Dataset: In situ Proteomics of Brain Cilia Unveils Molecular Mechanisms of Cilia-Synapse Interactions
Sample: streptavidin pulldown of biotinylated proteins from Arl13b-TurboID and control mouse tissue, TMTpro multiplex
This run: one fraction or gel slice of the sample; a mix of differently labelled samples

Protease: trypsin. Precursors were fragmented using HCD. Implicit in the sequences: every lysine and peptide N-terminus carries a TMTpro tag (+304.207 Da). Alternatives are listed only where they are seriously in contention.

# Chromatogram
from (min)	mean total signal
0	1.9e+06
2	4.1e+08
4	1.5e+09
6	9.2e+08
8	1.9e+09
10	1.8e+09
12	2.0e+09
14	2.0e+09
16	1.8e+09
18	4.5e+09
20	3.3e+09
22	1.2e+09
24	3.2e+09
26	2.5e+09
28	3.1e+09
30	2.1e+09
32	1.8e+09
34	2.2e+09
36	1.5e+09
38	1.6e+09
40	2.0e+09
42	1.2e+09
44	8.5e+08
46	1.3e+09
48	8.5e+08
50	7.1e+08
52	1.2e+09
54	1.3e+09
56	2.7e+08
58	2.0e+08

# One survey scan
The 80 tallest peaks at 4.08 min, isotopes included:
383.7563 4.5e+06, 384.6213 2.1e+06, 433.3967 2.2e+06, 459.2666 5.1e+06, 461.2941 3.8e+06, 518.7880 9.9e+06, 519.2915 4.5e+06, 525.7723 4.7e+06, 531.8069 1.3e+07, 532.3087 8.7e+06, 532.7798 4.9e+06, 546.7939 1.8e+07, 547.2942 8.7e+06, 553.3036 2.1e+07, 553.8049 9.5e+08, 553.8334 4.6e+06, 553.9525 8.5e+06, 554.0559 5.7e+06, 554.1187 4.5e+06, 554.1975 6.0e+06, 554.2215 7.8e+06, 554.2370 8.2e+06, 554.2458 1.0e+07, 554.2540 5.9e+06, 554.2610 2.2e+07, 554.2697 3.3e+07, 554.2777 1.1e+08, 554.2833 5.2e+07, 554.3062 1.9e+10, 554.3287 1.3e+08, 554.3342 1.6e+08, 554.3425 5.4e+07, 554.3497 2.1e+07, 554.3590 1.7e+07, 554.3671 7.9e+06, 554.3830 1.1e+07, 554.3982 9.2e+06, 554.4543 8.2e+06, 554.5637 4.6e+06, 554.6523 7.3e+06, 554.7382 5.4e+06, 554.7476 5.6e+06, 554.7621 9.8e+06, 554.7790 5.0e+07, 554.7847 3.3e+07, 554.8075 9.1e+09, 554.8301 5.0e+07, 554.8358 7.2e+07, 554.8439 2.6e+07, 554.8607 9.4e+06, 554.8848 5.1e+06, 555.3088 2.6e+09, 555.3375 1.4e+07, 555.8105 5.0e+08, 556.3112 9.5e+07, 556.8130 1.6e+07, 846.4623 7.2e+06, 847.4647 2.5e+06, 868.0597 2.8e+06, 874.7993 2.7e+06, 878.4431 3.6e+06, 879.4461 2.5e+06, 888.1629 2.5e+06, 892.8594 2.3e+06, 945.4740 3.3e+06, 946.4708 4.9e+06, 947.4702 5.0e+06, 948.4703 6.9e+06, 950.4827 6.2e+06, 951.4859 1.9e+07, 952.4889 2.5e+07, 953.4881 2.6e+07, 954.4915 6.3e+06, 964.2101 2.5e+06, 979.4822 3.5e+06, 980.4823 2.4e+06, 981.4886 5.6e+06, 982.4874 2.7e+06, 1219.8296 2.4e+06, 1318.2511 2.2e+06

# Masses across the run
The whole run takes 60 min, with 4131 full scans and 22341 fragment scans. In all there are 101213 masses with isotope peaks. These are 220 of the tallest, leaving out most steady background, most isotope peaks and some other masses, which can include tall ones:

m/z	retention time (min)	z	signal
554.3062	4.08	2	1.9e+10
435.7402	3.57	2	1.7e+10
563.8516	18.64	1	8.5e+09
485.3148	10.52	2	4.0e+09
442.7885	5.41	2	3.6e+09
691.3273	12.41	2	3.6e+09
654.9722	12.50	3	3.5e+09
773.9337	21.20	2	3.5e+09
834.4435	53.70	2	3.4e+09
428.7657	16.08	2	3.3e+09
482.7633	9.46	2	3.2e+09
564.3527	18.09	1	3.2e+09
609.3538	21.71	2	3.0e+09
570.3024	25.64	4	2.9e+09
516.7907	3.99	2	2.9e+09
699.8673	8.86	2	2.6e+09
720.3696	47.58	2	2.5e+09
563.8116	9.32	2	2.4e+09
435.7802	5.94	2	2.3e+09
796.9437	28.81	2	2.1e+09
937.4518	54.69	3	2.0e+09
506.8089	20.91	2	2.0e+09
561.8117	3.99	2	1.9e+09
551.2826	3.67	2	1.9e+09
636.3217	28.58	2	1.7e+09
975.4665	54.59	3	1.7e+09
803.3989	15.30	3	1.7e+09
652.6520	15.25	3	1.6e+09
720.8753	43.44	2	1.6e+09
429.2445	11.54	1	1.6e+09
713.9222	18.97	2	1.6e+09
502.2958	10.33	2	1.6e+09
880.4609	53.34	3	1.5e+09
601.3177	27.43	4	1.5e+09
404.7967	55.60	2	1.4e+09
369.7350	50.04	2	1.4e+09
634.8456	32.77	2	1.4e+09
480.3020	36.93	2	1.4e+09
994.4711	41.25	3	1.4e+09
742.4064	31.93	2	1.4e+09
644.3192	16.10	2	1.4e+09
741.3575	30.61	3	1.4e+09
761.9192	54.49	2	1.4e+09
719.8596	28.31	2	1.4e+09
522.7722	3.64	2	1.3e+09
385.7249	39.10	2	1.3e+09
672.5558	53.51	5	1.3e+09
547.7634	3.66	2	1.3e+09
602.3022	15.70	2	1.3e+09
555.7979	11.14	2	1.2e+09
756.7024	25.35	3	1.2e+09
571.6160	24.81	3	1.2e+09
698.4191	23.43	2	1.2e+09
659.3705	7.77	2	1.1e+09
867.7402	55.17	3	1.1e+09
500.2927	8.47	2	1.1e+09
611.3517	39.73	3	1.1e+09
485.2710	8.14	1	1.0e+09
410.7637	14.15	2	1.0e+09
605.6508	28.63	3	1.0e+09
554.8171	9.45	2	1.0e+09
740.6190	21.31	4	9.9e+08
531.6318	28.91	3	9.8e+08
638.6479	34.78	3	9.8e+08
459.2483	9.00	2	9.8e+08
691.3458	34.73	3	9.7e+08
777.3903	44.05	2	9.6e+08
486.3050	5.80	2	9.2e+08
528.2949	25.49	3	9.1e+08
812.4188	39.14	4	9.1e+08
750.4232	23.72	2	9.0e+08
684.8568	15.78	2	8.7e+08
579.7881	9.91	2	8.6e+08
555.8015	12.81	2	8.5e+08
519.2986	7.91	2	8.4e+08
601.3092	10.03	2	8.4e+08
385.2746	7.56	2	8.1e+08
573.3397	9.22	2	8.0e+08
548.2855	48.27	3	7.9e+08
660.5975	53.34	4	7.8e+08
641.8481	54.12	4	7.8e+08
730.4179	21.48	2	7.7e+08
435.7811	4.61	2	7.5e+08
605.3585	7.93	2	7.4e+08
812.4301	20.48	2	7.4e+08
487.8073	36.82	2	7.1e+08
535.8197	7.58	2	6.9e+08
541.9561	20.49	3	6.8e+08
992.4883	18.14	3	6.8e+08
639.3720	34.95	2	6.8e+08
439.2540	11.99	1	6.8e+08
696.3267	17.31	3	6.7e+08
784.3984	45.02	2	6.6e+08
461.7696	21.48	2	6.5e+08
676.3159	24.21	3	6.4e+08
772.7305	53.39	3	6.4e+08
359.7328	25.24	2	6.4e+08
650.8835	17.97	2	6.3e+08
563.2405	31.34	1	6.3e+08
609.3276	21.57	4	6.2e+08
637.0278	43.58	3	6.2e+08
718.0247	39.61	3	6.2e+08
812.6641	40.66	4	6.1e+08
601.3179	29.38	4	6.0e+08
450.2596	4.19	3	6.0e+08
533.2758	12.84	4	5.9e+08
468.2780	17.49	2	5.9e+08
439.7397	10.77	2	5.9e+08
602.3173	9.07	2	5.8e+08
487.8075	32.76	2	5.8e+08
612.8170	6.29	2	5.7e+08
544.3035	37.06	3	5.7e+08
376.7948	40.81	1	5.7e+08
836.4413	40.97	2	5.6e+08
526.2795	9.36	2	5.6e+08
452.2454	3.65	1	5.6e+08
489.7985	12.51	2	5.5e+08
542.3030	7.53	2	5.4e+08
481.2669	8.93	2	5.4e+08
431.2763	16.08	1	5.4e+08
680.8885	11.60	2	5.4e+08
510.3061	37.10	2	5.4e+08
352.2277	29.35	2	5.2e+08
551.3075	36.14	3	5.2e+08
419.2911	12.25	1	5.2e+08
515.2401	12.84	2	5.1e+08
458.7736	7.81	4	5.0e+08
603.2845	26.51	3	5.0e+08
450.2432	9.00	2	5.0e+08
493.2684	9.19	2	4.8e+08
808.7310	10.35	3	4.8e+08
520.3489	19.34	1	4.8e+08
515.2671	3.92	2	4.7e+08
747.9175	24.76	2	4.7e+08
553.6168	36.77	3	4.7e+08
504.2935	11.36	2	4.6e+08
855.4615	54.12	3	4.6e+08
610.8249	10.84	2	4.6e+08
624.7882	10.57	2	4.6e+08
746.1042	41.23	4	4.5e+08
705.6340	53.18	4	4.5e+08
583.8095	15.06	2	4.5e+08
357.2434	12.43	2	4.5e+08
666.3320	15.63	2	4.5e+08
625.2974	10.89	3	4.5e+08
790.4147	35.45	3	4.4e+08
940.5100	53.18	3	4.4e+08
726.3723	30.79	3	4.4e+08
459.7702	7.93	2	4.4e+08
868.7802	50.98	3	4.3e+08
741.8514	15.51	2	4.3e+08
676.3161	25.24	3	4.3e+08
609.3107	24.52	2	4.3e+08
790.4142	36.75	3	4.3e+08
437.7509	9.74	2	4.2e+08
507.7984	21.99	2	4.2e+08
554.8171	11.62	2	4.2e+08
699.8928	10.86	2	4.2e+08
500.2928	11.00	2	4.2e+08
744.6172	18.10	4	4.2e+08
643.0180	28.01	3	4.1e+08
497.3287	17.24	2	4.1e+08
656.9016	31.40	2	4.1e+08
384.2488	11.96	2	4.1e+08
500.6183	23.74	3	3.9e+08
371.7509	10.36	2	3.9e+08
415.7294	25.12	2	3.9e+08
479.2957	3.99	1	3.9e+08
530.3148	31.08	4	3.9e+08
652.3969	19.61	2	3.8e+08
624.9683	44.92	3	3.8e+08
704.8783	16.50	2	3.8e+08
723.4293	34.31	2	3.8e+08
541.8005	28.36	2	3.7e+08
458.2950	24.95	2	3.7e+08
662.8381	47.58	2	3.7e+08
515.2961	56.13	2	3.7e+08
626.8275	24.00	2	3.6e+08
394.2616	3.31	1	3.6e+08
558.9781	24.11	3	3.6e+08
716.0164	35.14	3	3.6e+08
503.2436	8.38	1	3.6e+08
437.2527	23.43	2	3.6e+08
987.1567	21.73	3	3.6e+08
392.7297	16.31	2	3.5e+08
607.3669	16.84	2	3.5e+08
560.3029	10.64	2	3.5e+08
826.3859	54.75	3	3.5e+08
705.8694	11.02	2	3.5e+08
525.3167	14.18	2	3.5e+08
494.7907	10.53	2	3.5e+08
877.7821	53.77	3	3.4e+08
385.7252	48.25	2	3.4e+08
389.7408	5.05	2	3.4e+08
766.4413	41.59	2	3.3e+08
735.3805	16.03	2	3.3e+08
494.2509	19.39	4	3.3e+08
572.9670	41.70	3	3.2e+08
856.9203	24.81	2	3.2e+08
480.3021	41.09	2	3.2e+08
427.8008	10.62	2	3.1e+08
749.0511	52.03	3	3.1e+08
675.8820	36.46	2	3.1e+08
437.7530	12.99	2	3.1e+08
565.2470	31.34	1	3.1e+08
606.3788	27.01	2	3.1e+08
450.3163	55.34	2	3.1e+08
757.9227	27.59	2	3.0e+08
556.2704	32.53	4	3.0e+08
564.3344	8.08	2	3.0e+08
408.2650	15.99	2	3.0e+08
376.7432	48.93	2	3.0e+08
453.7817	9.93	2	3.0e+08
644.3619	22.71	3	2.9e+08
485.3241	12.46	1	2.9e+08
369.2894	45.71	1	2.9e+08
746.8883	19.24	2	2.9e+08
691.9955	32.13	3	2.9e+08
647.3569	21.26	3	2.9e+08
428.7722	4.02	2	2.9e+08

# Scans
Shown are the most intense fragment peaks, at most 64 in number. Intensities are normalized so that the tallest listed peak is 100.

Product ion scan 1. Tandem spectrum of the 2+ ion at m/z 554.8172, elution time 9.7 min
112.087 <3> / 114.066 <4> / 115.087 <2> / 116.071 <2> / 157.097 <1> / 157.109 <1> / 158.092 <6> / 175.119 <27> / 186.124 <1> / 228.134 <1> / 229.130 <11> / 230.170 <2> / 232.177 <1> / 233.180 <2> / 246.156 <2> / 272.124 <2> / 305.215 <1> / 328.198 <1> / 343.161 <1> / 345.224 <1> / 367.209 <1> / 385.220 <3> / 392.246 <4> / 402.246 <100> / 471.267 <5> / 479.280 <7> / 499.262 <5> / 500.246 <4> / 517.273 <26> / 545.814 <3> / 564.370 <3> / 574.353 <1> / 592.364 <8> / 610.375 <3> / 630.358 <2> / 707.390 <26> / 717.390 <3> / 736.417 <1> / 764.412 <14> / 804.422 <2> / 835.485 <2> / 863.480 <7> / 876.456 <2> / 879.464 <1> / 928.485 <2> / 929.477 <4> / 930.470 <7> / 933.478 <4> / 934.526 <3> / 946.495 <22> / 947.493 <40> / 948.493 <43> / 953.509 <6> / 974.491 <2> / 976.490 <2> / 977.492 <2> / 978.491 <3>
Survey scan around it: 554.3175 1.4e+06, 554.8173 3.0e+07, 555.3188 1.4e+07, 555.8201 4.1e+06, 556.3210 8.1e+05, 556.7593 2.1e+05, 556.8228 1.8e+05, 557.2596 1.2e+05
Putative IDs:
  SSIN[Deamidated]GVAR: 99%
Source protein: Methylcrotonoyl-CoA carboxylase subunit alpha, mitochondrial (Mccc1, Q99MR8)
Fragment matches: {"112.087": "R-NH3 immonium", "157.097": "GV internal", "157.109": "y1-H2O+", "158.092": "y1-NH3+", "175.119": "y1+", "228.134": "GVA internal", "229.130": "y2-NH3+", "246.156": "y2+", "272.124": "N[Deamidated]GV internal", "305.215": "tag ion", "328.198": "y3-NH3+", "343.161": "N[Deamidated]GVA internal", "345.224": "y3+", "385.220": "y4-NH3+", "392.246": "b1+", "402.246": "y4+", "479.280": "b2+", "500.246": "y5-NH3+", "517.273": "y5+", "545.814": "prec-H2O++", "564.370": "a3+", "574.353": "b3-H2O+", "592.364": "b3+", "630.358": "y6+", "707.390": "b4+", "717.390": "y7+", "736.417": "a5+", "764.412": "b5+", "835.485": "a6+", "863.480": "b6+", "934.526": "b7+"}

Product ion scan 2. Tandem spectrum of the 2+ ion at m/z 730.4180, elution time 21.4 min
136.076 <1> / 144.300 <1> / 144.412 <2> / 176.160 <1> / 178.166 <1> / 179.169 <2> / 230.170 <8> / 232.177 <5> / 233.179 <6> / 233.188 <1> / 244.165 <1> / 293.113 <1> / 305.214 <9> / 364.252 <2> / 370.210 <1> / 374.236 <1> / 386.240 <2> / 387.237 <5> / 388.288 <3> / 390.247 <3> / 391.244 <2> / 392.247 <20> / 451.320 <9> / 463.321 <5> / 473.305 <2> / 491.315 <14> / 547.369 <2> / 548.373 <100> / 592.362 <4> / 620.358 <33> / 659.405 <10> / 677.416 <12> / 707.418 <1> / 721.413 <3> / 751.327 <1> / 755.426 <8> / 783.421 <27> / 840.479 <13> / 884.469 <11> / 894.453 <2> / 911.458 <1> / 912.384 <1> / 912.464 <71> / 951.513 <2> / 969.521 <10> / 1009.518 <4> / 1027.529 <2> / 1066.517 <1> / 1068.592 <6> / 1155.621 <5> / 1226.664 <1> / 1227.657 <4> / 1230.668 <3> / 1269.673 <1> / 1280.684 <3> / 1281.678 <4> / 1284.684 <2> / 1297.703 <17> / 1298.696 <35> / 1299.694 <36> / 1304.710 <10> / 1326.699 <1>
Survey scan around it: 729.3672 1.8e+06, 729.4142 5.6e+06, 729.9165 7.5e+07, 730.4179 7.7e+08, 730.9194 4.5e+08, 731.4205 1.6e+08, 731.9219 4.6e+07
Putative IDs:
  SLDYEPK: 90%
Source protein: Zinc finger with KRAB and SCAN domains 5 (Zkscan5, F6SSC9)
Fragment matches: {"136.076": "Y immonium", "293.113": "YE internal", "305.214": "tag ion", "364.252": "a1+", "392.247": "b1+", "451.320": "y1+", "548.373": "y2+", "592.362": "a3+", "620.358": "b3+", "659.405": "y3-H2O+", "677.416": "y3+", "721.413": "prec-H2O++", "755.426": "a4+", "783.421": "b4+", "840.479": "y4+", "884.469": "a5+", "894.453": "b5-H2O+", "912.464": "b5+", "1009.518": "b6+", "1068.592": "y6+"}

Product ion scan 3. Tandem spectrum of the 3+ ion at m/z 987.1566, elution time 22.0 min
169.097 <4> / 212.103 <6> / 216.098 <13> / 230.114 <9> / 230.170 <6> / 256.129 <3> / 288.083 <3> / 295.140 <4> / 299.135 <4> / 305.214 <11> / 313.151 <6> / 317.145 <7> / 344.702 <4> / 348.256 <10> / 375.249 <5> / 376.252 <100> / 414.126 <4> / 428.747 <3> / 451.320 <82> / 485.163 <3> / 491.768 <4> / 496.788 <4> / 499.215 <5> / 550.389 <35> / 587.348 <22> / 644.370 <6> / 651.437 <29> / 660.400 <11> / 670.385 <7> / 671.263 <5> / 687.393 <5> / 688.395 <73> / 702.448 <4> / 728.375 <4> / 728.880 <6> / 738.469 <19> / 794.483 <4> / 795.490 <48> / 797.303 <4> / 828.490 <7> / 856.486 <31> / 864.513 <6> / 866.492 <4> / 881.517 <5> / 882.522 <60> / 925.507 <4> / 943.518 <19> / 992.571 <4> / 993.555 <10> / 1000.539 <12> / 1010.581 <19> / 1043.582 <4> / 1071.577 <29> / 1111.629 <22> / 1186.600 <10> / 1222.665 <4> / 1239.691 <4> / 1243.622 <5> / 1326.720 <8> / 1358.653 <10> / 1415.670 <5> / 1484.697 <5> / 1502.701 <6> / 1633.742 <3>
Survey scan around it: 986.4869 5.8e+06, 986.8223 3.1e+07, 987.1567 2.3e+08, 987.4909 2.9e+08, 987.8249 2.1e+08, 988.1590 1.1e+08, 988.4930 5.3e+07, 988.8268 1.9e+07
Putative IDs:
  APNTPASGAN[Deamidated]GDGSMSQTQSGSTVK: 99%
Source protein: Protease 1 (P15636, Achromobacter lyticus), a common contaminant
Fragment matches: {"169.097": "PA internal", "212.103": "PN internal", "216.098": "NT internal", "230.114": "QT internal", "256.129": "PAS internal", "288.083": "N[Deamidated]GD internal", "295.140": "PNT-H2O internal", "299.135": "SQT-H2O internal", "305.214": "tag ion", "313.151": "PNT internal", "317.145": "SQT internal", "348.256": "a1+", "376.252": "b1+", "451.320": "y1+", "496.788": "y7-H2O++", "499.215": "PASGAN[Deamidated] internal", "550.389": "y2+", "587.348": "b3+", "651.437": "y3+", "660.400": "a4+", "670.385": "b4-H2O+", "688.395": "b4+", "738.469": "y4+", "795.490": "y5+", "828.490": "a6+", "856.486": "b6+", "864.513": "y6-H2O+", "882.522": "y6+", "925.507": "b7-H2O+", "943.518": "b7+", "992.571": "y7-H2O+", "993.555": "y7-NH3+", "1000.539": "b8+", "1010.581": "y7+", "1043.582": "a9+", "1071.577": "b9+", "1111.629": "y8+", "1186.600": "b10+", "1222.665": "y9-NH3+", "1239.691": "y9+", "1243.622": "b11+", "1326.720": "y10+", "1358.653": "b12+", "1415.670": "b13+", "1484.697": "b14-H2O+", "1502.701": "b14+", "1633.742": "b15+"}

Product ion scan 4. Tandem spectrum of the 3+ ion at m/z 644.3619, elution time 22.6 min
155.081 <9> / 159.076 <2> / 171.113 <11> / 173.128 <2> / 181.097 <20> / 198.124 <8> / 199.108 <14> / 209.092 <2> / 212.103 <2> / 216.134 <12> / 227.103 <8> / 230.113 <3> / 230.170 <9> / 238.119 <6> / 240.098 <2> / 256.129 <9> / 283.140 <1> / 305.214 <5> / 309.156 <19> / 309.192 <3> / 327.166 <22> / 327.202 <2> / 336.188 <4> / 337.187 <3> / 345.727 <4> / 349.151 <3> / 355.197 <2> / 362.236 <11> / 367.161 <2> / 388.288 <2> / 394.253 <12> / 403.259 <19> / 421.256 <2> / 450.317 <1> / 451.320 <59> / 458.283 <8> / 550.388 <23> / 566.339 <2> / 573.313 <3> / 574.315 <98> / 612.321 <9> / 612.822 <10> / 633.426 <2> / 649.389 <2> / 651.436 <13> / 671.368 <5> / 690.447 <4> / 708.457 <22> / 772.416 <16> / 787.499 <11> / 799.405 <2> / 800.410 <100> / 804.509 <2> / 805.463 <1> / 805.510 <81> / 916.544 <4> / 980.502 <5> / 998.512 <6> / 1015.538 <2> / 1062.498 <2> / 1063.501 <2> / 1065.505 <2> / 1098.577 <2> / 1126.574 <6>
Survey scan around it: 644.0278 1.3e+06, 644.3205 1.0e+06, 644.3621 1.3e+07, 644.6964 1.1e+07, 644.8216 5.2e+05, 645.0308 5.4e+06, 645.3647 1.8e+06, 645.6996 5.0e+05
Putative IDs:
  GPDPEPTQPGTVK: 99%
Source protein: Neural cell adhesion molecule 1 (Ncam1, P13595)
Fragment matches: {"155.081": "PG internal", "159.076": "GT internal", "171.113": "PT-CO internal", "181.097": "PT-H2O internal", "199.108": "PT internal", "209.092": "PE-H2O internal", "212.103": "TQ-H2O internal", "227.103": "PE internal", "230.113": "TQ internal", "238.119": "PGT-H2O internal", "256.129": "PGT internal", "283.140": "QPG internal", "305.214": "tag ion", "309.156": "PTQ-H2O internal", "327.166": "PTQ internal", "345.727": "y4-H2O++", "355.197": "PGTV internal", "362.236": "b1+", "394.253": "y5-H2O++", "403.259": "y5++", "451.320": "y1+", "458.283": "y6-H2O++", "550.388": "y2+", "566.339": "y8++", "574.315": "b3+", "633.426": "y3-H2O+", "651.436": "y3+", "671.368": "b4+", "690.447": "y4-H2O+", "708.457": "y4+", "772.416": "a5+", "787.499": "y5-H2O+", "800.410": "b5+", "805.510": "y5+", "916.544": "y6-NH3+", "980.502": "b7-H2O+", "998.512": "b7+", "1098.577": "a8+", "1126.574": "b8+"}

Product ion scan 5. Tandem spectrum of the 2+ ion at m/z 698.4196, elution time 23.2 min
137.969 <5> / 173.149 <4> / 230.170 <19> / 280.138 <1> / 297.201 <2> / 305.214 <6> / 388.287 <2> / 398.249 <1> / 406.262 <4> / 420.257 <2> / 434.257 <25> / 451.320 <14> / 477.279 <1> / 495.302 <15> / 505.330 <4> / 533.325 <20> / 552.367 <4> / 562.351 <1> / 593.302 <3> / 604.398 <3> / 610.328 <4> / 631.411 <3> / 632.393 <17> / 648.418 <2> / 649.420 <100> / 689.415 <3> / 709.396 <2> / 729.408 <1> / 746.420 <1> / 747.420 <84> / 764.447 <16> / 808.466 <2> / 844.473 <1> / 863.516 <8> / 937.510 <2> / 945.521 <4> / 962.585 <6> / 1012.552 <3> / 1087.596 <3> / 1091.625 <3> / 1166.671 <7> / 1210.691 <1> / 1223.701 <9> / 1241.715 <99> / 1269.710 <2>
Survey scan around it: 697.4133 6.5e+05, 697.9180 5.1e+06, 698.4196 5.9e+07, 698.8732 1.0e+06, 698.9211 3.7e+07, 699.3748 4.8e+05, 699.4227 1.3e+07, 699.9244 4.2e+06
Putative IDs:
  EVVDPTK: 99%
Source protein: Alpha-2-HS-glycoprotein (AHSG, P12763, Bos taurus), a common contaminant
Fragment matches: {"305.214": "tag ion", "406.262": "a1+", "434.257": "b1+", "451.320": "y1+", "505.330": "a2+", "533.325": "b2+", "552.367": "y2+", "604.398": "a3+", "631.411": "y3-H2O+", "632.393": "b3+", "649.420": "y3+", "689.415": "prec-H2O++", "729.408": "b4-H2O+", "747.420": "b4+", "764.447": "y4+", "844.473": "b5+", "863.516": "y5+", "945.521": "b6+", "962.585": "y6+"}

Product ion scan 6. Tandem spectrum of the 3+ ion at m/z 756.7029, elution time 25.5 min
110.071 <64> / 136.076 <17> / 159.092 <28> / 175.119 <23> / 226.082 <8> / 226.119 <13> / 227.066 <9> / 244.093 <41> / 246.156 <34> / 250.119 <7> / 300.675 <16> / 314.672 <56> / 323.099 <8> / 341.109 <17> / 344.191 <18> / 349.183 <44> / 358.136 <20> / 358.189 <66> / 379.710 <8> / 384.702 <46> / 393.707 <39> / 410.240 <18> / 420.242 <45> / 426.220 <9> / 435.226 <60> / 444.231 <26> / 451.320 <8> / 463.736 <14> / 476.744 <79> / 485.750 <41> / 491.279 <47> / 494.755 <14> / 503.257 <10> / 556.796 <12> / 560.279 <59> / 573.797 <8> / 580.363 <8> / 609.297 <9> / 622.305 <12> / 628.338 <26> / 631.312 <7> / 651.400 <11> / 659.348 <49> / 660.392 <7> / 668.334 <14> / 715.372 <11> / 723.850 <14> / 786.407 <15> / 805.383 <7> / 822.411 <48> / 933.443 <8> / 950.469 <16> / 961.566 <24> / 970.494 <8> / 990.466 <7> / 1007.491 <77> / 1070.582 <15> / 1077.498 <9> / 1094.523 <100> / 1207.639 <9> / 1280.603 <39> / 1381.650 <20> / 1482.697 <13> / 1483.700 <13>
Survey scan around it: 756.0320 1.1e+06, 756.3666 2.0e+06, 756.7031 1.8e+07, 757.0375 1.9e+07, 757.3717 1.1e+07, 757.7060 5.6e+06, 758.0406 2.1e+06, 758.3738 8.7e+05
Putative IDs:
  N[Deamidated]AHSATTWSGQYVGGAEAR: 99%
Source protein: Streptavidin (P22629, Streptomyces avidinii), a common contaminant
Fragment matches: {"110.071": "H immonium", "136.076": "Y immonium", "159.092": "W immonium", "175.119": "y1+", "246.156": "y2+", "314.672": "b3++", "349.183": "b4-H2O++", "358.189": "b4++", "384.702": "b5-H2O++", "393.707": "b5++", "420.242": "b1+", "435.226": "b6-H2O++", "444.231": "b6++", "485.750": "b7-H2O++", "491.279": "b2+", "494.755": "b7++", "503.257": "y5+", "560.279": "y6+", "622.305": "b9-H2O++", "628.338": "b3+", "631.312": "b9++", "659.348": "y7+", "715.372": "b4+", "723.850": "b11++", "786.407": "b5+", "805.383": "b12++", "822.411": "y8+", "933.443": "y9-NH3+", "950.469": "y9+", "970.494": "b7-H2O+", "990.466": "y10-NH3+", "1007.491": "y10+", "1077.498": "y11-NH3+", "1094.523": "y11+", "1280.603": "y12+", "1381.650": "y13+", "1482.697": "y14+", "1483.700": "y14+ M+1"}

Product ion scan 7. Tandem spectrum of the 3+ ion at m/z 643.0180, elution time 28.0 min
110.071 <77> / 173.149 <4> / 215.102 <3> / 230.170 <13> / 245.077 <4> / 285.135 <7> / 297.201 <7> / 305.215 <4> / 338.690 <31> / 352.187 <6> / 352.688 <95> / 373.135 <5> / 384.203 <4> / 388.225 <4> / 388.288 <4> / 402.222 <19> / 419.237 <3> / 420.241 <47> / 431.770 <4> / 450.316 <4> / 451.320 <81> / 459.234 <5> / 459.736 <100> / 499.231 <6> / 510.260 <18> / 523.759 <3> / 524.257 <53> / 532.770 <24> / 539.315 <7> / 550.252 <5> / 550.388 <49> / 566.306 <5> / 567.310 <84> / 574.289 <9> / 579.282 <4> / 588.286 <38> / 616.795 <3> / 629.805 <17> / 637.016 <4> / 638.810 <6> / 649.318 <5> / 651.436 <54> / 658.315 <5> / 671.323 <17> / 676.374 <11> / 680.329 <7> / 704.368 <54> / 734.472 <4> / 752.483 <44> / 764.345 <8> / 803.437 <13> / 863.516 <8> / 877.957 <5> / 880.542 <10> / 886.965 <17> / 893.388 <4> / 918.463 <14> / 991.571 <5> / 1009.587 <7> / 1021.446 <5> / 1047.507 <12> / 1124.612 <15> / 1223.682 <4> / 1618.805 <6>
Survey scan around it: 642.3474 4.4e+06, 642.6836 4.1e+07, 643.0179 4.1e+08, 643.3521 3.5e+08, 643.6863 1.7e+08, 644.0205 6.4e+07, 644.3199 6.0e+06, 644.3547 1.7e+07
Putative IDs:
  DFHVDEQTTVK: 99%
Source protein: Alpha-1-antiproteinase (SERPINA1, P34955, Bos taurus), a common contaminant
Fragment matches: {"110.071": "H immonium", "215.102": "VD internal", "245.077": "DE internal", "285.135": "FH internal", "305.215": "tag ion", "352.688": "b3++", "373.135": "DEQ internal", "384.203": "FHV internal", "402.222": "b4++", "420.241": "b1+", "431.770": "y5-H2O++", "451.320": "y1+", "459.736": "b5++", "499.231": "FHVD internal", "524.257": "b6++", "539.315": "a2+", "550.388": "y2+", "567.310": "b2+", "579.282": "b7-H2O++", "588.286": "b7++", "629.805": "b8-H2O++", "637.016": "prec-H2O+++", "638.810": "b8++", "651.436": "y3+", "676.374": "a3+", "680.329": "b9-H2O++", "704.368": "b3+", "734.472": "y4-H2O+", "752.483": "y4+", "803.437": "b4+", "863.516": "y5-NH3+", "880.542": "y5+", "918.463": "b5+", "991.571": "y6-H2O+", "1009.587": "y6+", "1047.507": "b6+", "1124.612": "y7+", "1223.682": "y8+"}

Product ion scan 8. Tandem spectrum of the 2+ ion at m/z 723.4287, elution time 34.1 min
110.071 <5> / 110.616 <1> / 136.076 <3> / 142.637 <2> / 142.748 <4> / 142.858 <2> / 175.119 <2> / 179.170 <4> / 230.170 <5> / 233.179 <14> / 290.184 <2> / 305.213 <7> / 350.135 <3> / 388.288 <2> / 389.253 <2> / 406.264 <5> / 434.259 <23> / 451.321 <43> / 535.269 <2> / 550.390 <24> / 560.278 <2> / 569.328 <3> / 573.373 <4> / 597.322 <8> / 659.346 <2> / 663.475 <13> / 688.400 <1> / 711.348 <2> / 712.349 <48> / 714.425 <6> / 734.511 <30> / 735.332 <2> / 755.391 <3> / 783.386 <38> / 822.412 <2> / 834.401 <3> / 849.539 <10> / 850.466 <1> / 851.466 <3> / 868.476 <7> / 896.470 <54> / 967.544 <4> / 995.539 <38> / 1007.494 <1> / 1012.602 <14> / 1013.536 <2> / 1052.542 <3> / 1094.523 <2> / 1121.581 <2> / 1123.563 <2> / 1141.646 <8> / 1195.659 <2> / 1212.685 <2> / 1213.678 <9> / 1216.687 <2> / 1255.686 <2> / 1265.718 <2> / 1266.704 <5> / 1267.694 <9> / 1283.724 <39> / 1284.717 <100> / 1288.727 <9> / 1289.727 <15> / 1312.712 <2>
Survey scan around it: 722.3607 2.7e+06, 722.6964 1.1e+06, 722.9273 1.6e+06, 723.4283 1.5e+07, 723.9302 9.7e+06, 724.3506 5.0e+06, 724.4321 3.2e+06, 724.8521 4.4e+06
Putative IDs:
  EYDALVK: 99%
Source protein: Unconventional myosin-VI (Myo6, Q64331)
Fragment matches: {"136.076": "Y immonium", "305.213": "tag ion", "350.135": "YDA internal", "406.264": "a1+", "434.259": "b1+", "451.321": "y1+", "550.390": "y2+", "569.328": "a2+", "597.322": "b2+", "663.475": "y3+", "712.349": "b3+", "714.425": "prec-H2O++", "734.511": "y4+", "755.391": "a4+", "783.386": "b4+", "849.539": "y5+", "868.476": "a5+", "896.470": "b5+", "967.544": "a6+", "995.539": "b6+", "1012.602": "y6+"}

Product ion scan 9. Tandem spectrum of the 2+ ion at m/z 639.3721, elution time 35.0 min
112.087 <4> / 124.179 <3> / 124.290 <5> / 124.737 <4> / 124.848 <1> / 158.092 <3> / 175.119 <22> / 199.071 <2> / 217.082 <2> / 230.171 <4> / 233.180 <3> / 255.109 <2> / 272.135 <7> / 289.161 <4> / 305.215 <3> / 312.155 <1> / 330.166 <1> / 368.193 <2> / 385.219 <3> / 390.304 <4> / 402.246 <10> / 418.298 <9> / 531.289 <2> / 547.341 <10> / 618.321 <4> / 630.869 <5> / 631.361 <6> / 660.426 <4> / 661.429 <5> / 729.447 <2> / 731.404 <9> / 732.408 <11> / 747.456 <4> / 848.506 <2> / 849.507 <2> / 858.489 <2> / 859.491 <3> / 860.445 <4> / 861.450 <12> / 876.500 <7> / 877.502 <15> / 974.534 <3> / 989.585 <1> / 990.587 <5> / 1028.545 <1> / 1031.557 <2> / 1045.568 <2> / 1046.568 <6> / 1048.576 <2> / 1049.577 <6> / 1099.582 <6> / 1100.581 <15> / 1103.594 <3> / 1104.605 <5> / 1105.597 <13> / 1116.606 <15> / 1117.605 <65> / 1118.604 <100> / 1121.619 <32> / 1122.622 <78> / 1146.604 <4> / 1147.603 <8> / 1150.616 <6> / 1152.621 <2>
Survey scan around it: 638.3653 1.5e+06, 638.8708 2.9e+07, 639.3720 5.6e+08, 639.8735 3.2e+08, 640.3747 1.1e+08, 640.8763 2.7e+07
Putative IDs:
  IEISELNR: 99%
Source protein: Keratin, type II cytoskeletal 1 (KRT1, P04264, Homo sapiens) (or a close relative), a common contaminant
Fragment matches: {"112.087": "R-NH3 immonium", "158.092": "y1-NH3+", "175.119": "y1+", "272.135": "y2-NH3+", "289.161": "y2+", "305.215": "tag ion", "385.219": "y3-NH3+", "390.304": "a1+", "402.246": "y3+", "418.298": "b1+", "531.289": "y4+", "547.341": "b2+", "618.321": "y5+", "660.426": "b3+", "729.447": "b4-H2O+", "731.404": "y6+", "747.456": "b4+", "848.506": "a5+", "849.507": "a5+ M+1", "858.489": "b5-H2O+", "860.445": "y7+", "876.500": "b5+", "989.585": "b6+"}

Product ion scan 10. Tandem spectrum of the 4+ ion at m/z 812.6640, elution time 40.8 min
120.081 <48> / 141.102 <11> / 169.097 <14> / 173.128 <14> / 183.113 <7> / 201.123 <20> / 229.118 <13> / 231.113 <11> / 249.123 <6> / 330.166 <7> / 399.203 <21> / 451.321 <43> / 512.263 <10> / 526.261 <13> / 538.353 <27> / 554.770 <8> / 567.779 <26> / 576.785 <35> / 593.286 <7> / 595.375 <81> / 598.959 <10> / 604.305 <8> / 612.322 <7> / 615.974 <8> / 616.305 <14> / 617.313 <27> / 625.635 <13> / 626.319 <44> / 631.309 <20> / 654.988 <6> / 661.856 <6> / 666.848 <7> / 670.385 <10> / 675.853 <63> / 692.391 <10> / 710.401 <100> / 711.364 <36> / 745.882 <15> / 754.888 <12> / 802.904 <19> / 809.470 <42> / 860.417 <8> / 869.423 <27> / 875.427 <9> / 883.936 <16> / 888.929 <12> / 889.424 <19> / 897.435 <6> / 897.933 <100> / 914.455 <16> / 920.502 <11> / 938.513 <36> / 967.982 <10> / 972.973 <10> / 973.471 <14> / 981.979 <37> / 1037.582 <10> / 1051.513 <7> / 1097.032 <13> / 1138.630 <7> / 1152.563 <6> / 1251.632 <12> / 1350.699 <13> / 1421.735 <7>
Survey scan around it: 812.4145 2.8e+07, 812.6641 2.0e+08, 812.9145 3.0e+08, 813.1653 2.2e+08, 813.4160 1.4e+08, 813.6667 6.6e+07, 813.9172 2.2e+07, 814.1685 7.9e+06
Putative IDs:
  LHDEDHTVVASNN[Deamidated]GPAFTVEVDGSK: 85%
  LHDEDHTVVASN[Deamidated]NGPAFTVEVDGSK: 15%
Too few site-determining ions to place the modification firmly.
Source protein: Propionyl-CoA carboxylase alpha chain, mitochondrial (Pcca, Q91ZA3)
Fragment matches, taking the likeliest candidate: {"120.081": "F immonium", "141.102": "PA-CO internal", "169.097": "PA internal", "173.128": "TV-CO internal", "183.113": "TV-H2O internal", "201.123": "TV internal", "229.118": "VE internal", "231.113": "FT-H2O internal", "249.123": "FT internal", "330.166": "TVE internal", "451.321": "y1+", "526.261": "b6++", "538.353": "y2+", "567.779": "b7-H2O++", "576.785": "b7++", "595.375": "y3+", "598.959": "b14+++", "617.313": "b8-H2O++", "626.319": "b8++", "631.309": "b15+++", "654.988": "b16+++", "666.848": "b9-H2O++", "670.385": "b3+", "675.853": "b9++", "692.391": "y4-H2O+", "710.401": "y4+", "745.882": "b11-H2O++", "754.888": "b11++", "802.904": "b12-H2O++", "809.470": "y5+", "860.417": "b13-H2O++", "869.423": "b13++", "888.929": "b14-H2O++", "889.424": "b14-NH3++", "897.933": "b14++", "914.455": "b5+", "920.502": "y6-H2O+", "938.513": "y6+", "972.973": "b16-H2O++", "973.471": "b16-NH3++", "981.979": "b16++", "1037.582": "y7+", "1051.513": "b6+", "1097.032": "b18-H2O++", "1138.630": "y8+", "1152.563": "b7+", "1251.632": "b8+", "1350.699": "b9+", "1421.735": "b10+"}

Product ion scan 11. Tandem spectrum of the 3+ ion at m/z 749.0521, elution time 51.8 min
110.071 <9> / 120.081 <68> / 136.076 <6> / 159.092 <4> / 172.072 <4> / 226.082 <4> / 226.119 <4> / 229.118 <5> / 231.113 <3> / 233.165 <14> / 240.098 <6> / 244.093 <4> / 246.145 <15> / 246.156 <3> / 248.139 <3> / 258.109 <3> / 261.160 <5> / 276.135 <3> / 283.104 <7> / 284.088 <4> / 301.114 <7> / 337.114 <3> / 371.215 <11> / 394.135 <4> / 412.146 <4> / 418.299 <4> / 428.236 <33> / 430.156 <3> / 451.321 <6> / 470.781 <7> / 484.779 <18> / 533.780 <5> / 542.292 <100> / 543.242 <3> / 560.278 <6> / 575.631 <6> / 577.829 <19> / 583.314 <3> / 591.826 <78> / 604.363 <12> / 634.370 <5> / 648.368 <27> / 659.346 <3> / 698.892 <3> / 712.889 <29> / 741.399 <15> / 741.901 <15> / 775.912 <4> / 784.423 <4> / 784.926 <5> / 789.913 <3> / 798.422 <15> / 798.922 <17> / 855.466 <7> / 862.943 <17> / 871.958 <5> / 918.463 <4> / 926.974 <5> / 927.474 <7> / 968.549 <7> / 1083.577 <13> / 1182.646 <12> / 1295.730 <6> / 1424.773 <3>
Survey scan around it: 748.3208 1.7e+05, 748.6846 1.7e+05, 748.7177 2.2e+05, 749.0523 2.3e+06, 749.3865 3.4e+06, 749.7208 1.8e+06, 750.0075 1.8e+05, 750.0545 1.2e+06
Putative IDs:
  LGEHNIDVLEGNEQFIN: 99%
Source protein: Trypsin (P00761, Sus scrofa), a common contaminant
Fragment matches: {"110.071": "H immonium", "120.081": "F immonium", "172.072": "GN internal", "226.082": "NE-H2O internal", "229.118": "y2-NH3+", "233.165": "FI-CO internal", "240.098": "EQ-H2O internal", "244.093": "NE internal", "246.145": "y2+", "248.139": "QF-CO internal", "258.109": "EQ internal", "261.160": "FI internal", "276.135": "QF internal", "283.104": "EGN-H2O internal", "301.114": "EGN internal", "371.215": "b4++", "418.299": "b1+", "428.236": "b5++", "430.156": "EGNE internal", "484.779": "b6++", "533.780": "b7-NH3++", "542.292": "b7++", "583.314": "b8-NH3++", "591.826": "b8++", "604.363": "b3+", "648.368": "b9++", "712.889": "b10++", "741.399": "b11++", "741.901": "b11++ M+1", "789.913": "b12-NH3++", "798.422": "b12++", "798.922": "b12++ M+1", "855.466": "b5+", "862.943": "b13++", "918.463": "b14-NH3++", "926.974": "b14++", "927.474": "b14++ M+1", "968.549": "b6+", "1083.577": "b7+", "1182.646": "b8+", "1295.730": "b9+", "1424.773": "b10+"}

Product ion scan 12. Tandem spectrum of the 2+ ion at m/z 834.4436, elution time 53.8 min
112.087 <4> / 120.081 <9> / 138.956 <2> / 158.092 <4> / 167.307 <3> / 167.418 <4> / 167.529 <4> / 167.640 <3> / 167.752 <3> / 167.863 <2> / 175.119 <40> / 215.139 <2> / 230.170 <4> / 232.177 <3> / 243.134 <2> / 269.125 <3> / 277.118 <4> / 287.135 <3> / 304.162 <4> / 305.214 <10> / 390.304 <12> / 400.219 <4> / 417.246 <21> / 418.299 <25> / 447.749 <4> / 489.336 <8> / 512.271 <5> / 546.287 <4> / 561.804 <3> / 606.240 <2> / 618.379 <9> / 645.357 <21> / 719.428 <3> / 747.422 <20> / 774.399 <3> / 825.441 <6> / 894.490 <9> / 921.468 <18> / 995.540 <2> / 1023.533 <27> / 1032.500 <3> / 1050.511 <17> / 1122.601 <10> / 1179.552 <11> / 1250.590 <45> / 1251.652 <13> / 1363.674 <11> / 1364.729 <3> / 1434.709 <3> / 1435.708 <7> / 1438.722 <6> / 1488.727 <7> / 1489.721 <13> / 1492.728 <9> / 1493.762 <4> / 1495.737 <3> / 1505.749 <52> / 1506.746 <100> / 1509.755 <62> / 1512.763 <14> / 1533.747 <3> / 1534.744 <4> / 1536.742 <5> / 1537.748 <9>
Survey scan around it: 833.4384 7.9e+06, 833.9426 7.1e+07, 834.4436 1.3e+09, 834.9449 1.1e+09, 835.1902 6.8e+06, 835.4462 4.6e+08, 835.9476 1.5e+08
Putative IDs:
  IAEEFEVELER: 99%
Source protein: Pyruvate carboxylase, mitochondrial (Pc, Q05920)
Fragment matches: {"112.087": "R-NH3 immonium", "120.081": "F immonium", "158.092": "y1-NH3+", "175.119": "y1+", "215.139": "EL-CO internal", "243.134": "EL internal", "277.118": "EF internal", "287.135": "y2-NH3+", "304.162": "y2+", "305.214": "tag ion", "390.304": "a1+", "400.219": "y3-NH3+", "417.246": "y3+", "418.299": "b1+", "489.336": "b2+", "546.287": "y4+", "618.379": "b3+", "645.357": "y5+", "719.428": "a4+", "747.422": "b4+", "774.399": "y6+", "825.441": "prec-H2O++", "894.490": "b5+", "921.468": "y7+", "995.540": "a6+", "1023.533": "b6+", "1032.500": "y8-H2O+", "1050.511": "y8+", "1122.601": "b7+", "1179.552": "y9+", "1250.590": "y10+", "1251.652": "b8+", "1364.729": "b9+", "1493.762": "b10+"}

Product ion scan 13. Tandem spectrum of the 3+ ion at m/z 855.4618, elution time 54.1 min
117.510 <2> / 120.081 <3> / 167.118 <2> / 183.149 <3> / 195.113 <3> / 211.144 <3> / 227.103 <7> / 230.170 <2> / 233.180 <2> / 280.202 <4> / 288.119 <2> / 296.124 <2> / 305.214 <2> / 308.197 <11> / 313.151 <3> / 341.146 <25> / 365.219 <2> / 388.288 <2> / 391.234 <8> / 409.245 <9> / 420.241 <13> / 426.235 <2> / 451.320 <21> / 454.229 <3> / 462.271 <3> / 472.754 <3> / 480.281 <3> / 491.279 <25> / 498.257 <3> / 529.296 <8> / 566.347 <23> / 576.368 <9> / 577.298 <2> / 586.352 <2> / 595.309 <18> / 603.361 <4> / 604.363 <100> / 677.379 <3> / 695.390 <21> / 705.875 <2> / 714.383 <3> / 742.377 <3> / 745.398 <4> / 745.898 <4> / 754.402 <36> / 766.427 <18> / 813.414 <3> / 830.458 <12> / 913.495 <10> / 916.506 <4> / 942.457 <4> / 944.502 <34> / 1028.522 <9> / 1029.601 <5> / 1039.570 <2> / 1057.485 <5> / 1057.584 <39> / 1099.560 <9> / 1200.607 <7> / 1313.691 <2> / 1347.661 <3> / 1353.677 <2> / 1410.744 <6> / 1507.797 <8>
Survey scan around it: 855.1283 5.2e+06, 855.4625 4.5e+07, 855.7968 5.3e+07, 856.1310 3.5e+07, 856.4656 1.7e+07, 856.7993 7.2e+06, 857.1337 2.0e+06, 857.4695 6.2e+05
Putative IDs:
  DAIPENLPPLTADFAEDK: 99%
Source protein: Albumin (ALB, P02769, Bos taurus), a common contaminant
Fragment matches: {"120.081": "F immonium", "167.118": "PP-CO internal", "183.149": "IP-CO internal", "195.113": "PP internal", "211.144": "IP internal", "227.103": "PE internal", "288.119": "TAD internal", "305.214": "tag ion", "308.197": "LPP internal", "341.146": "PEN internal", "409.245": "PPLT internal", "420.241": "b1+", "451.320": "y1+", "454.229": "IPEN internal", "480.281": "PPLTA internal", "491.279": "b2+", "498.257": "PLTAD internal", "566.347": "y2+", "576.368": "a3+", "586.352": "b3-H2O+", "595.309": "PPLTAD internal", "604.363": "b3+", "677.379": "y3-H2O+", "695.390": "y3+", "705.875": "y10++", "745.398": "y11-H2O++", "745.898": "y11-H2O++ M+1", "754.402": "y11++", "766.427": "y4+", "830.458": "b5+", "913.495": "y5+", "916.506": "a6+", "944.502": "b6+", "1028.522": "y6+", "1039.570": "b7-H2O+", "1057.584": "b7+", "1099.560": "y7+", "1200.607": "y8+", "1313.691": "y9+", "1410.744": "y10+", "1507.797": "y11+"}

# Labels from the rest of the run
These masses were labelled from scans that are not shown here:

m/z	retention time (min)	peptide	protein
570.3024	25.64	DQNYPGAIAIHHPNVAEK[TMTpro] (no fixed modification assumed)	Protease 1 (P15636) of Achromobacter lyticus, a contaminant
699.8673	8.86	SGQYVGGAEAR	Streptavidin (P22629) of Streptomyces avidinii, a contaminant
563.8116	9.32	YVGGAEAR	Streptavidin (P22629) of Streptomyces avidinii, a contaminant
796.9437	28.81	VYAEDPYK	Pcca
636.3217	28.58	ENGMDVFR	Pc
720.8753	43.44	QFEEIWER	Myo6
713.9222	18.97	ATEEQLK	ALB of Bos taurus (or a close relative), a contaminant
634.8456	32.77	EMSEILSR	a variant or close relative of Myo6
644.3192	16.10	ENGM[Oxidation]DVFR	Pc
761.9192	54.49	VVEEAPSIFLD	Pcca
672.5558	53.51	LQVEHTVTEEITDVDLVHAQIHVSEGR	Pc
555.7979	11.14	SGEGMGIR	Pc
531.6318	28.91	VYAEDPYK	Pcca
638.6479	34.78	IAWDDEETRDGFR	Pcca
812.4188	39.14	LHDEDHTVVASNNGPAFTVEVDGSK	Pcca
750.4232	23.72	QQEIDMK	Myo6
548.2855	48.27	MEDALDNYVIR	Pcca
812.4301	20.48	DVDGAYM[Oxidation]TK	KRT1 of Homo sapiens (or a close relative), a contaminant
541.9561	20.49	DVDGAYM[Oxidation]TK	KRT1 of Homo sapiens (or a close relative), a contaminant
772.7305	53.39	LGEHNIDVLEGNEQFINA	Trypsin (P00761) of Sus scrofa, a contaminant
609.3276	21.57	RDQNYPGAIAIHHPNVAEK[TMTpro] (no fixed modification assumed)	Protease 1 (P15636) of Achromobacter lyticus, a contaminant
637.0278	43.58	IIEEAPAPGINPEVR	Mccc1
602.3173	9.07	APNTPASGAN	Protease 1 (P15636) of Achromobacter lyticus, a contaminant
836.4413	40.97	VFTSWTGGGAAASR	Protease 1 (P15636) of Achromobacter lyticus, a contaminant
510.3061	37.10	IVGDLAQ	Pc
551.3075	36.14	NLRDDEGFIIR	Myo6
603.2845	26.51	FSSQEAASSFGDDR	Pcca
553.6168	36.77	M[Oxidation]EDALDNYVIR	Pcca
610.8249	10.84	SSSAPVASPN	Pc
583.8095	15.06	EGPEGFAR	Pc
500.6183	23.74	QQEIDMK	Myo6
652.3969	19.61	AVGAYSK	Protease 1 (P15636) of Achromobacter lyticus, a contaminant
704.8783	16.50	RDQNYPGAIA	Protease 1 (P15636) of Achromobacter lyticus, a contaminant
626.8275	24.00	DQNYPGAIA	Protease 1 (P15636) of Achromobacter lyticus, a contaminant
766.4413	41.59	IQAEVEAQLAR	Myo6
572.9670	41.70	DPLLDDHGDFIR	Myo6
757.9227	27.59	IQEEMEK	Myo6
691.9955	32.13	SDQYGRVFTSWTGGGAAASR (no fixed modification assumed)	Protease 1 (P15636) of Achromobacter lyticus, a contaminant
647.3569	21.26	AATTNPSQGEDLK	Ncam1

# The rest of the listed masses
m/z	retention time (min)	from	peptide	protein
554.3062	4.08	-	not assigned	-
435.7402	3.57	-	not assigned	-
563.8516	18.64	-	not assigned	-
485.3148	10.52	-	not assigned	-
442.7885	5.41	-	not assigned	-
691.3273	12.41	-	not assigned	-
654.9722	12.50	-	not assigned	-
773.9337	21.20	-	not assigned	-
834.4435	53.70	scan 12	IAEEFEVELER	Pc
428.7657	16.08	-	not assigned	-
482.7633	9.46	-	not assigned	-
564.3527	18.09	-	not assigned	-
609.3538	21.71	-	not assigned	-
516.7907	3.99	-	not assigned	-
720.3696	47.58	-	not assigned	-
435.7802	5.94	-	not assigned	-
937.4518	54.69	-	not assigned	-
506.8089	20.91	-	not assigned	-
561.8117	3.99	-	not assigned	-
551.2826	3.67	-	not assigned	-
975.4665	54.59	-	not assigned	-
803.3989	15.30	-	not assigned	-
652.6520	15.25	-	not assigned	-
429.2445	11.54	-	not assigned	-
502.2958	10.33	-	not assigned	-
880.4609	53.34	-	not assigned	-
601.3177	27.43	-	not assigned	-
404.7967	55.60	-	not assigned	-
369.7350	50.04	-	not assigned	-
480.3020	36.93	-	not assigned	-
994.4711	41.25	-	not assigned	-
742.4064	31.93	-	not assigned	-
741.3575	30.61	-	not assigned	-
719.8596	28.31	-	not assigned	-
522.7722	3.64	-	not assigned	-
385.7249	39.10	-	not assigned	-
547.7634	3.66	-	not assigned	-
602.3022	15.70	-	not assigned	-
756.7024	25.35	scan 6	N[Deamidated]AHSATTWSGQYVGGAEAR	Streptavidin (P22629) of Streptomyces avidinii, a contaminant
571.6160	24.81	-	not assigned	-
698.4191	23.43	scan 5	EVVDPTK	AHSG of Bos taurus, a contaminant
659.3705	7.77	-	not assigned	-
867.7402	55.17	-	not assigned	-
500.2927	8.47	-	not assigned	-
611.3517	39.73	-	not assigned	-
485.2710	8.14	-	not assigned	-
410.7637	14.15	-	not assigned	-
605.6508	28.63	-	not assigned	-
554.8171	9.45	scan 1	SSIN[Deamidated]GVAR	Mccc1
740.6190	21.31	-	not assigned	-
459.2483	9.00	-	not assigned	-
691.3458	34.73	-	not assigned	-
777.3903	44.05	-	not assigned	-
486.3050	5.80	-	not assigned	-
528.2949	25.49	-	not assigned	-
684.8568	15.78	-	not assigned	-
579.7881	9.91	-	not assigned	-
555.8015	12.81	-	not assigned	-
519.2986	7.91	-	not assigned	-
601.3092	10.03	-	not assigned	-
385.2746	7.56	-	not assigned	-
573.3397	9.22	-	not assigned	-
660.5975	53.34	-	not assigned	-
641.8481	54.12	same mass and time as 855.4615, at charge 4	DAIPENLPPLTADFAEDK	ALB of Bos taurus, a contaminant
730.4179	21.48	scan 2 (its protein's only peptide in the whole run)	SLDYEPK	Zkscan5 (rests on one peptide)
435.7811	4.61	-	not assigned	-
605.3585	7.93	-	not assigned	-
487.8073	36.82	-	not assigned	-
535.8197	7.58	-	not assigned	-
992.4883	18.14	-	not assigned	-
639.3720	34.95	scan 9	IEISELNR	KRT1 of Homo sapiens (or a close relative), a contaminant
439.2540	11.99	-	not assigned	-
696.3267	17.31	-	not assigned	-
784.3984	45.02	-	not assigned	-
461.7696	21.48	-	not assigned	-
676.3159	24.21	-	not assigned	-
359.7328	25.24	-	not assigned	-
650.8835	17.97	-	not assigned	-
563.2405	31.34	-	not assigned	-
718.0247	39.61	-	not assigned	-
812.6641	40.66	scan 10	LHDEDHTVVASNN[Deamidated]GPAFTVEVDGSK (site uncertain)	Pcca
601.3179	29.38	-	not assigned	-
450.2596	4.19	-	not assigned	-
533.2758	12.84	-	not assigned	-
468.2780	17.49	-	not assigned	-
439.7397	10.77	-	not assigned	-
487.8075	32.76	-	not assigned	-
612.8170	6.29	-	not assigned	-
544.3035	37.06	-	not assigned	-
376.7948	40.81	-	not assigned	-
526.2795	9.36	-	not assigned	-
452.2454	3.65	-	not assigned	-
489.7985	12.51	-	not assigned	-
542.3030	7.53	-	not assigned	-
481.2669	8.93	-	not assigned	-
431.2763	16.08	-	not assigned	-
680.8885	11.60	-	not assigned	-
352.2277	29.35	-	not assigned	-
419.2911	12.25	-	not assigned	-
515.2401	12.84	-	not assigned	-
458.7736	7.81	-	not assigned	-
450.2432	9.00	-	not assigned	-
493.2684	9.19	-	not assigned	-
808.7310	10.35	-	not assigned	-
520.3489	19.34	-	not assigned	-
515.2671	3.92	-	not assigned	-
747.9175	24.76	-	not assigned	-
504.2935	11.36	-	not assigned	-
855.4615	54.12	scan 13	DAIPENLPPLTADFAEDK	ALB of Bos taurus, a contaminant
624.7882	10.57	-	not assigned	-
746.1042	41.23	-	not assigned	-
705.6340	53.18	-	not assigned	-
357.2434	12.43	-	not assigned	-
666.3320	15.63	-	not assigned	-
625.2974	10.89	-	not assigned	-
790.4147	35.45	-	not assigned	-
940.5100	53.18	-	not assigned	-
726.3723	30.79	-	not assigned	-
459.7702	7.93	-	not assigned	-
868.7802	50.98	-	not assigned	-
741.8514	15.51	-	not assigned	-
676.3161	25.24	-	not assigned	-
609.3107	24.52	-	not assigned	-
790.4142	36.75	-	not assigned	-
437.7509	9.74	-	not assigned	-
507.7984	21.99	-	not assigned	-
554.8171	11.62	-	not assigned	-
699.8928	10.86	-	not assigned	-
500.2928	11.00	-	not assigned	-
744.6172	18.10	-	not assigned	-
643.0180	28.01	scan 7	DFHVDEQTTVK	SERPINA1 of Bos taurus, a contaminant
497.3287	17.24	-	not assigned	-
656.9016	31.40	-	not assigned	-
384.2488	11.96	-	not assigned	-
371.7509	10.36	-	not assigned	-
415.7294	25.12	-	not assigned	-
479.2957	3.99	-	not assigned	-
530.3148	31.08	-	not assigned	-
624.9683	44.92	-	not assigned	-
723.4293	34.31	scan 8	EYDALVK	Myo6
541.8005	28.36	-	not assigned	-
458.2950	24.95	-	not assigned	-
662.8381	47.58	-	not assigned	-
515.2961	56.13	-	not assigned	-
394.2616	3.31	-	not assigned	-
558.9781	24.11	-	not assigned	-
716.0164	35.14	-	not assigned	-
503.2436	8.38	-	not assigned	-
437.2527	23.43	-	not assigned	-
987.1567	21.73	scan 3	APNTPASGAN[Deamidated]GDGSMSQTQSGSTVK	Protease 1 (P15636) of Achromobacter lyticus, a contaminant
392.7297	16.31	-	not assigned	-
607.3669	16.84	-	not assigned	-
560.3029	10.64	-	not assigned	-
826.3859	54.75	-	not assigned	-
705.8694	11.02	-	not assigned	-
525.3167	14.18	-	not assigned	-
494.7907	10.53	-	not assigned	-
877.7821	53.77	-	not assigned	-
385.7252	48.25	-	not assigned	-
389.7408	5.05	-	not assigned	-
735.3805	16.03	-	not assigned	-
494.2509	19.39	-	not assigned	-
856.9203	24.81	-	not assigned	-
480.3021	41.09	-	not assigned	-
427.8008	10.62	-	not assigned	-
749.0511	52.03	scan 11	LGEHNIDVLEGNEQFIN	Trypsin (P00761) of Sus scrofa, a contaminant
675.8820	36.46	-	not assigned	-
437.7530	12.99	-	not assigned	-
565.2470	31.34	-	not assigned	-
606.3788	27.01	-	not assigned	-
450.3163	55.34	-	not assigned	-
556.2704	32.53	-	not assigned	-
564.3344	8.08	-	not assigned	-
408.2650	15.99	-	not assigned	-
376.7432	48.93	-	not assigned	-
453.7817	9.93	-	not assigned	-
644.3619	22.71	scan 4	GPDPEPTQPGTVK	Ncam1
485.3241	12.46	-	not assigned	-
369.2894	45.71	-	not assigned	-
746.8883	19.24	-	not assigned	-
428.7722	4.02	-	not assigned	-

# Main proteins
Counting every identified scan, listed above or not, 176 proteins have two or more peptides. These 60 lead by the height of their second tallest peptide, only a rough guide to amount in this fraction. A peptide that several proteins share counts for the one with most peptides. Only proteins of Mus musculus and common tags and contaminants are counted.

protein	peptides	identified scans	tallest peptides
Streptavidin (P22629, Streptomyces avidinii), a common contaminant	22	93	2.6e+09 2.4e+09 1.2e+09
Pyruvate carboxylase, mitochondrial (Pc, Q05920)	86	147	3.4e+09 1.7e+09 1.3e+09
Propionyl-CoA carboxylase alpha chain, mitochondrial (Pcca, Q91ZA3)	79	217	2.1e+09 1.4e+09 9.8e+08
Unconventional myosin-VI (Myo6, Q64331)	36	63	1.6e+09 1.4e+09 9.0e+08
Keratin, type II cytoskeletal 1 (KRT1, P04264, Homo sapiens), a common contaminant	35	55	6.8e+08 6.8e+08 3.3e+08
Protease 1 (P15636, Achromobacter lyticus), a common contaminant	40	167	2.9e+09 6.2e+08 5.8e+08
Methylcrotonoyl-CoA carboxylase subunit alpha, mitochondrial (Mccc1, Q99MR8)	26	48	1.0e+09 6.2e+08 1.8e+08
Albumin (ALB, P02769, Bos taurus), a common contaminant	24	39	1.6e+09 4.6e+08 1.3e+08
Trypsin (P00761, Sus scrofa), a common contaminant	13	19	6.4e+08 3.1e+08 1.5e+08
Neural cell adhesion molecule 1 (Ncam1, P13595)	16	18	2.9e+08 2.9e+08 1.3e+08
Keratin, type I cytoskeletal 9 (KRT9, P35527, Homo sapiens), a common contaminant	28	47	2.6e+08 2.0e+08 1.5e+08
Keratin, type I cytoskeletal 10 (KRT10, P13645, Homo sapiens), a common contaminant	21	21	2.4e+08 1.7e+08 7.1e+07
Alpha-1-antiproteinase (SERPINA1, P34955, Bos taurus), a common contaminant	7	10	4.1e+08 1.2e+08 1.5e+07
Alpha-2-HS-glycoprotein (AHSG, P12763, Bos taurus), a common contaminant	6	6	1.2e+09 1.2e+08 1.5e+07
Collagen alpha-1(III) chain (Col3a1, P08121)	12	20	9.3e+07 7.7e+07 6.8e+07
Collagen alpha-1(I) chain (Col1a1, P11087)	13	25	9.1e+07 7.4e+07 6.6e+07
Acetyl-CoA carboxylase 1 (Acaca, Q5SWU9)	22	23	1.4e+08 5.5e+07 3.3e+07
Hemoglobin subunit alpha (Hba, P01942)	3	3	8.4e+07 5.1e+07 5.0e+07
Serotransferrin (TF, Q29443, Bos taurus), a common contaminant	5	6	7.6e+07 4.4e+07 1.0e+07
Keratin, type II cytoskeletal 2 epidermal (KRT2, P35908, Homo sapiens), a common contaminant	16	21	7.2e+07 4.1e+07 4.1e+07
ATP synthase F(1) complex subunit alpha, mitochondrial (Atp5f1a, Q03265)	5	5	7.8e+07 3.9e+07 1.4e+06
Keratin, type I cytoskeletal 14 (KRT14, P02533, Homo sapiens), a common contaminant	4	4	3.9e+07 3.2e+07 1.0e+07
AHNAK nucleoprotein (Ahnak, E9Q616)	25	28	7.4e+07 2.9e+07 2.4e+07
Unconventional myosin-VI (Myo6, E9PVU0)	2	2	3.1e+07 2.4e+07
Keratin, type II cytoskeletal 5 (Krt5, Q922U2), a common contaminant	5	6	3.1e+07 2.1e+07 1.0e+07
Triosephosphate isomerase (Tpi1, P17751)	3	3	2.7e+07 2.1e+07 1.5e+06
Collagen alpha-2(I) chain (Col1a2, Q01149)	4	6	2.2e+07 2.0e+07 6.3e+06
Src substrate cortactin (Cttn, Q60598)	4	4	2.4e+07 1.9e+07 2.8e+06
Myosin-9 (Myh9, Q8VDD5)	6	6	5.6e+07 1.7e+07 5.1e+06
Apolipoprotein A-I (APOA1, P15497, Bos taurus), a common contaminant	2	2	3.6e+07 1.7e+07
Catalase (Cat, P24270)	5	5	2.7e+07 1.6e+07 1.3e+07
Microtubule-associated protein 2 (Map2, P20357)	10	11	1.9e+07 1.5e+07 8.6e+06
Tubby-related protein 3 (Tulp3, O88413)	4	4	3.5e+07 1.5e+07 2.6e+06
Actin, cytoplasmic 2 (Actg1, P63260) (or a close relative)	3	3	1.0e+08 1.5e+07 9.0e+05
Na(+)/H(+) exchange regulatory cofactor NHE-RF3 (Pdzk1, Q9JIL4)	9	9	2.1e+07 1.4e+07 1.4e+07
Elongation factor 1-alpha 1 (Eef1a1, P10126)	2	4	6.6e+07 1.3e+07
Spectrin alpha chain, non-erythrocytic 1 (Sptan1, P16546)	19	19	1.8e+07 1.2e+07 1.1e+07
Acetyl-CoA carboxylase 2 (Acacb, E9Q4Z2)	9	9	2.1e+07 1.2e+07 7.0e+06
L-lactate dehydrogenase B chain (Ldhb, P16125)	2	2	1.5e+07 1.2e+07
Thioredoxin (Txn, P10639)	5	7	1.5e+08 1.1e+07 5.0e+06
Sulfotransferase 1 family member D1 (Sult1d1, Q3UZZ6)	3	5	1.4e+07 1.1e+07 5.5e+06
Eukaryotic translation initiation factor 4B (Eif4b, Q8BGD9)	4	4	1.3e+07 1.0e+07 1.9e+06
ADP-ribosylation factor-like protein 13B (Arl13b, Q640N2)	3	4	2.9e+07 9.9e+06 1.2e+06
Heat shock protein HSP 90-beta (Hsp90ab1, P11499)	3	3	2.4e+07 9.5e+06 2.8e+06
Microtubule-associated protein 4 (Map4, P27546)	4	5	1.3e+07 8.9e+06 4.0e+06
Small ribosomal subunit protein uS9 (Rps16, P14131)	2	2	1.0e+07 8.8e+06
Moesin (Msn, P26041)	3	5	2.7e+07 8.7e+06 4.3e+06
Clathrin heavy chain 1 (Cltc, Q68FD5)	3	3	1.7e+07 8.4e+06 4.8e+06
Cytosolic 10-formyltetrahydrofolate dehydrogenase (Aldh1l1, Q8R0Y6)	6	6	1.1e+07 8.3e+06 5.8e+06
Disabled homolog 2 (Dab2, P98078)	2	2	2.0e+07 7.8e+06
Keratin, type II cytoskeletal 5 (KRT5, P13647, Homo sapiens), a common contaminant	2	2	9.6e+06 7.6e+06
Peroxisomal trans-2-enoyl-CoA reductase (Pecr, Q99MZ7)	2	2	1.2e+07 7.5e+06
Argininosuccinate lyase (Asl, Q91YI0)	2	2	1.3e+07 6.8e+06
Alpha-enolase (Eno1, P17182)	2	2	7.0e+06 6.6e+06
Cordon-bleu protein-like 1 (Cobll1, Q3UMF0)	3	3	2.2e+07 6.3e+06 1.4e+06
Albumin (Alb, P07724)	5	5	1.0e+07 6.2e+06 2.0e+06
Isocitrate dehydrogenase [NADP], mitochondrial (Idh2, P54071)	4	4	1.3e+07 5.9e+06 2.7e+06
Heat shock cognate 71 kDa protein (Hspa8, P63017)	5	5	7.2e+06 5.7e+06 5.2e+06
Delta-1-pyrroline-5-carboxylate dehydrogenase, mitochondrial (Aldh4a1, Q8CHT0)	3	3	7.9e+06 5.6e+06 3.5e+06
Septin-7 (Septin7, O55131)	3	3	7.2e+06 5.6e+06 2.0e+06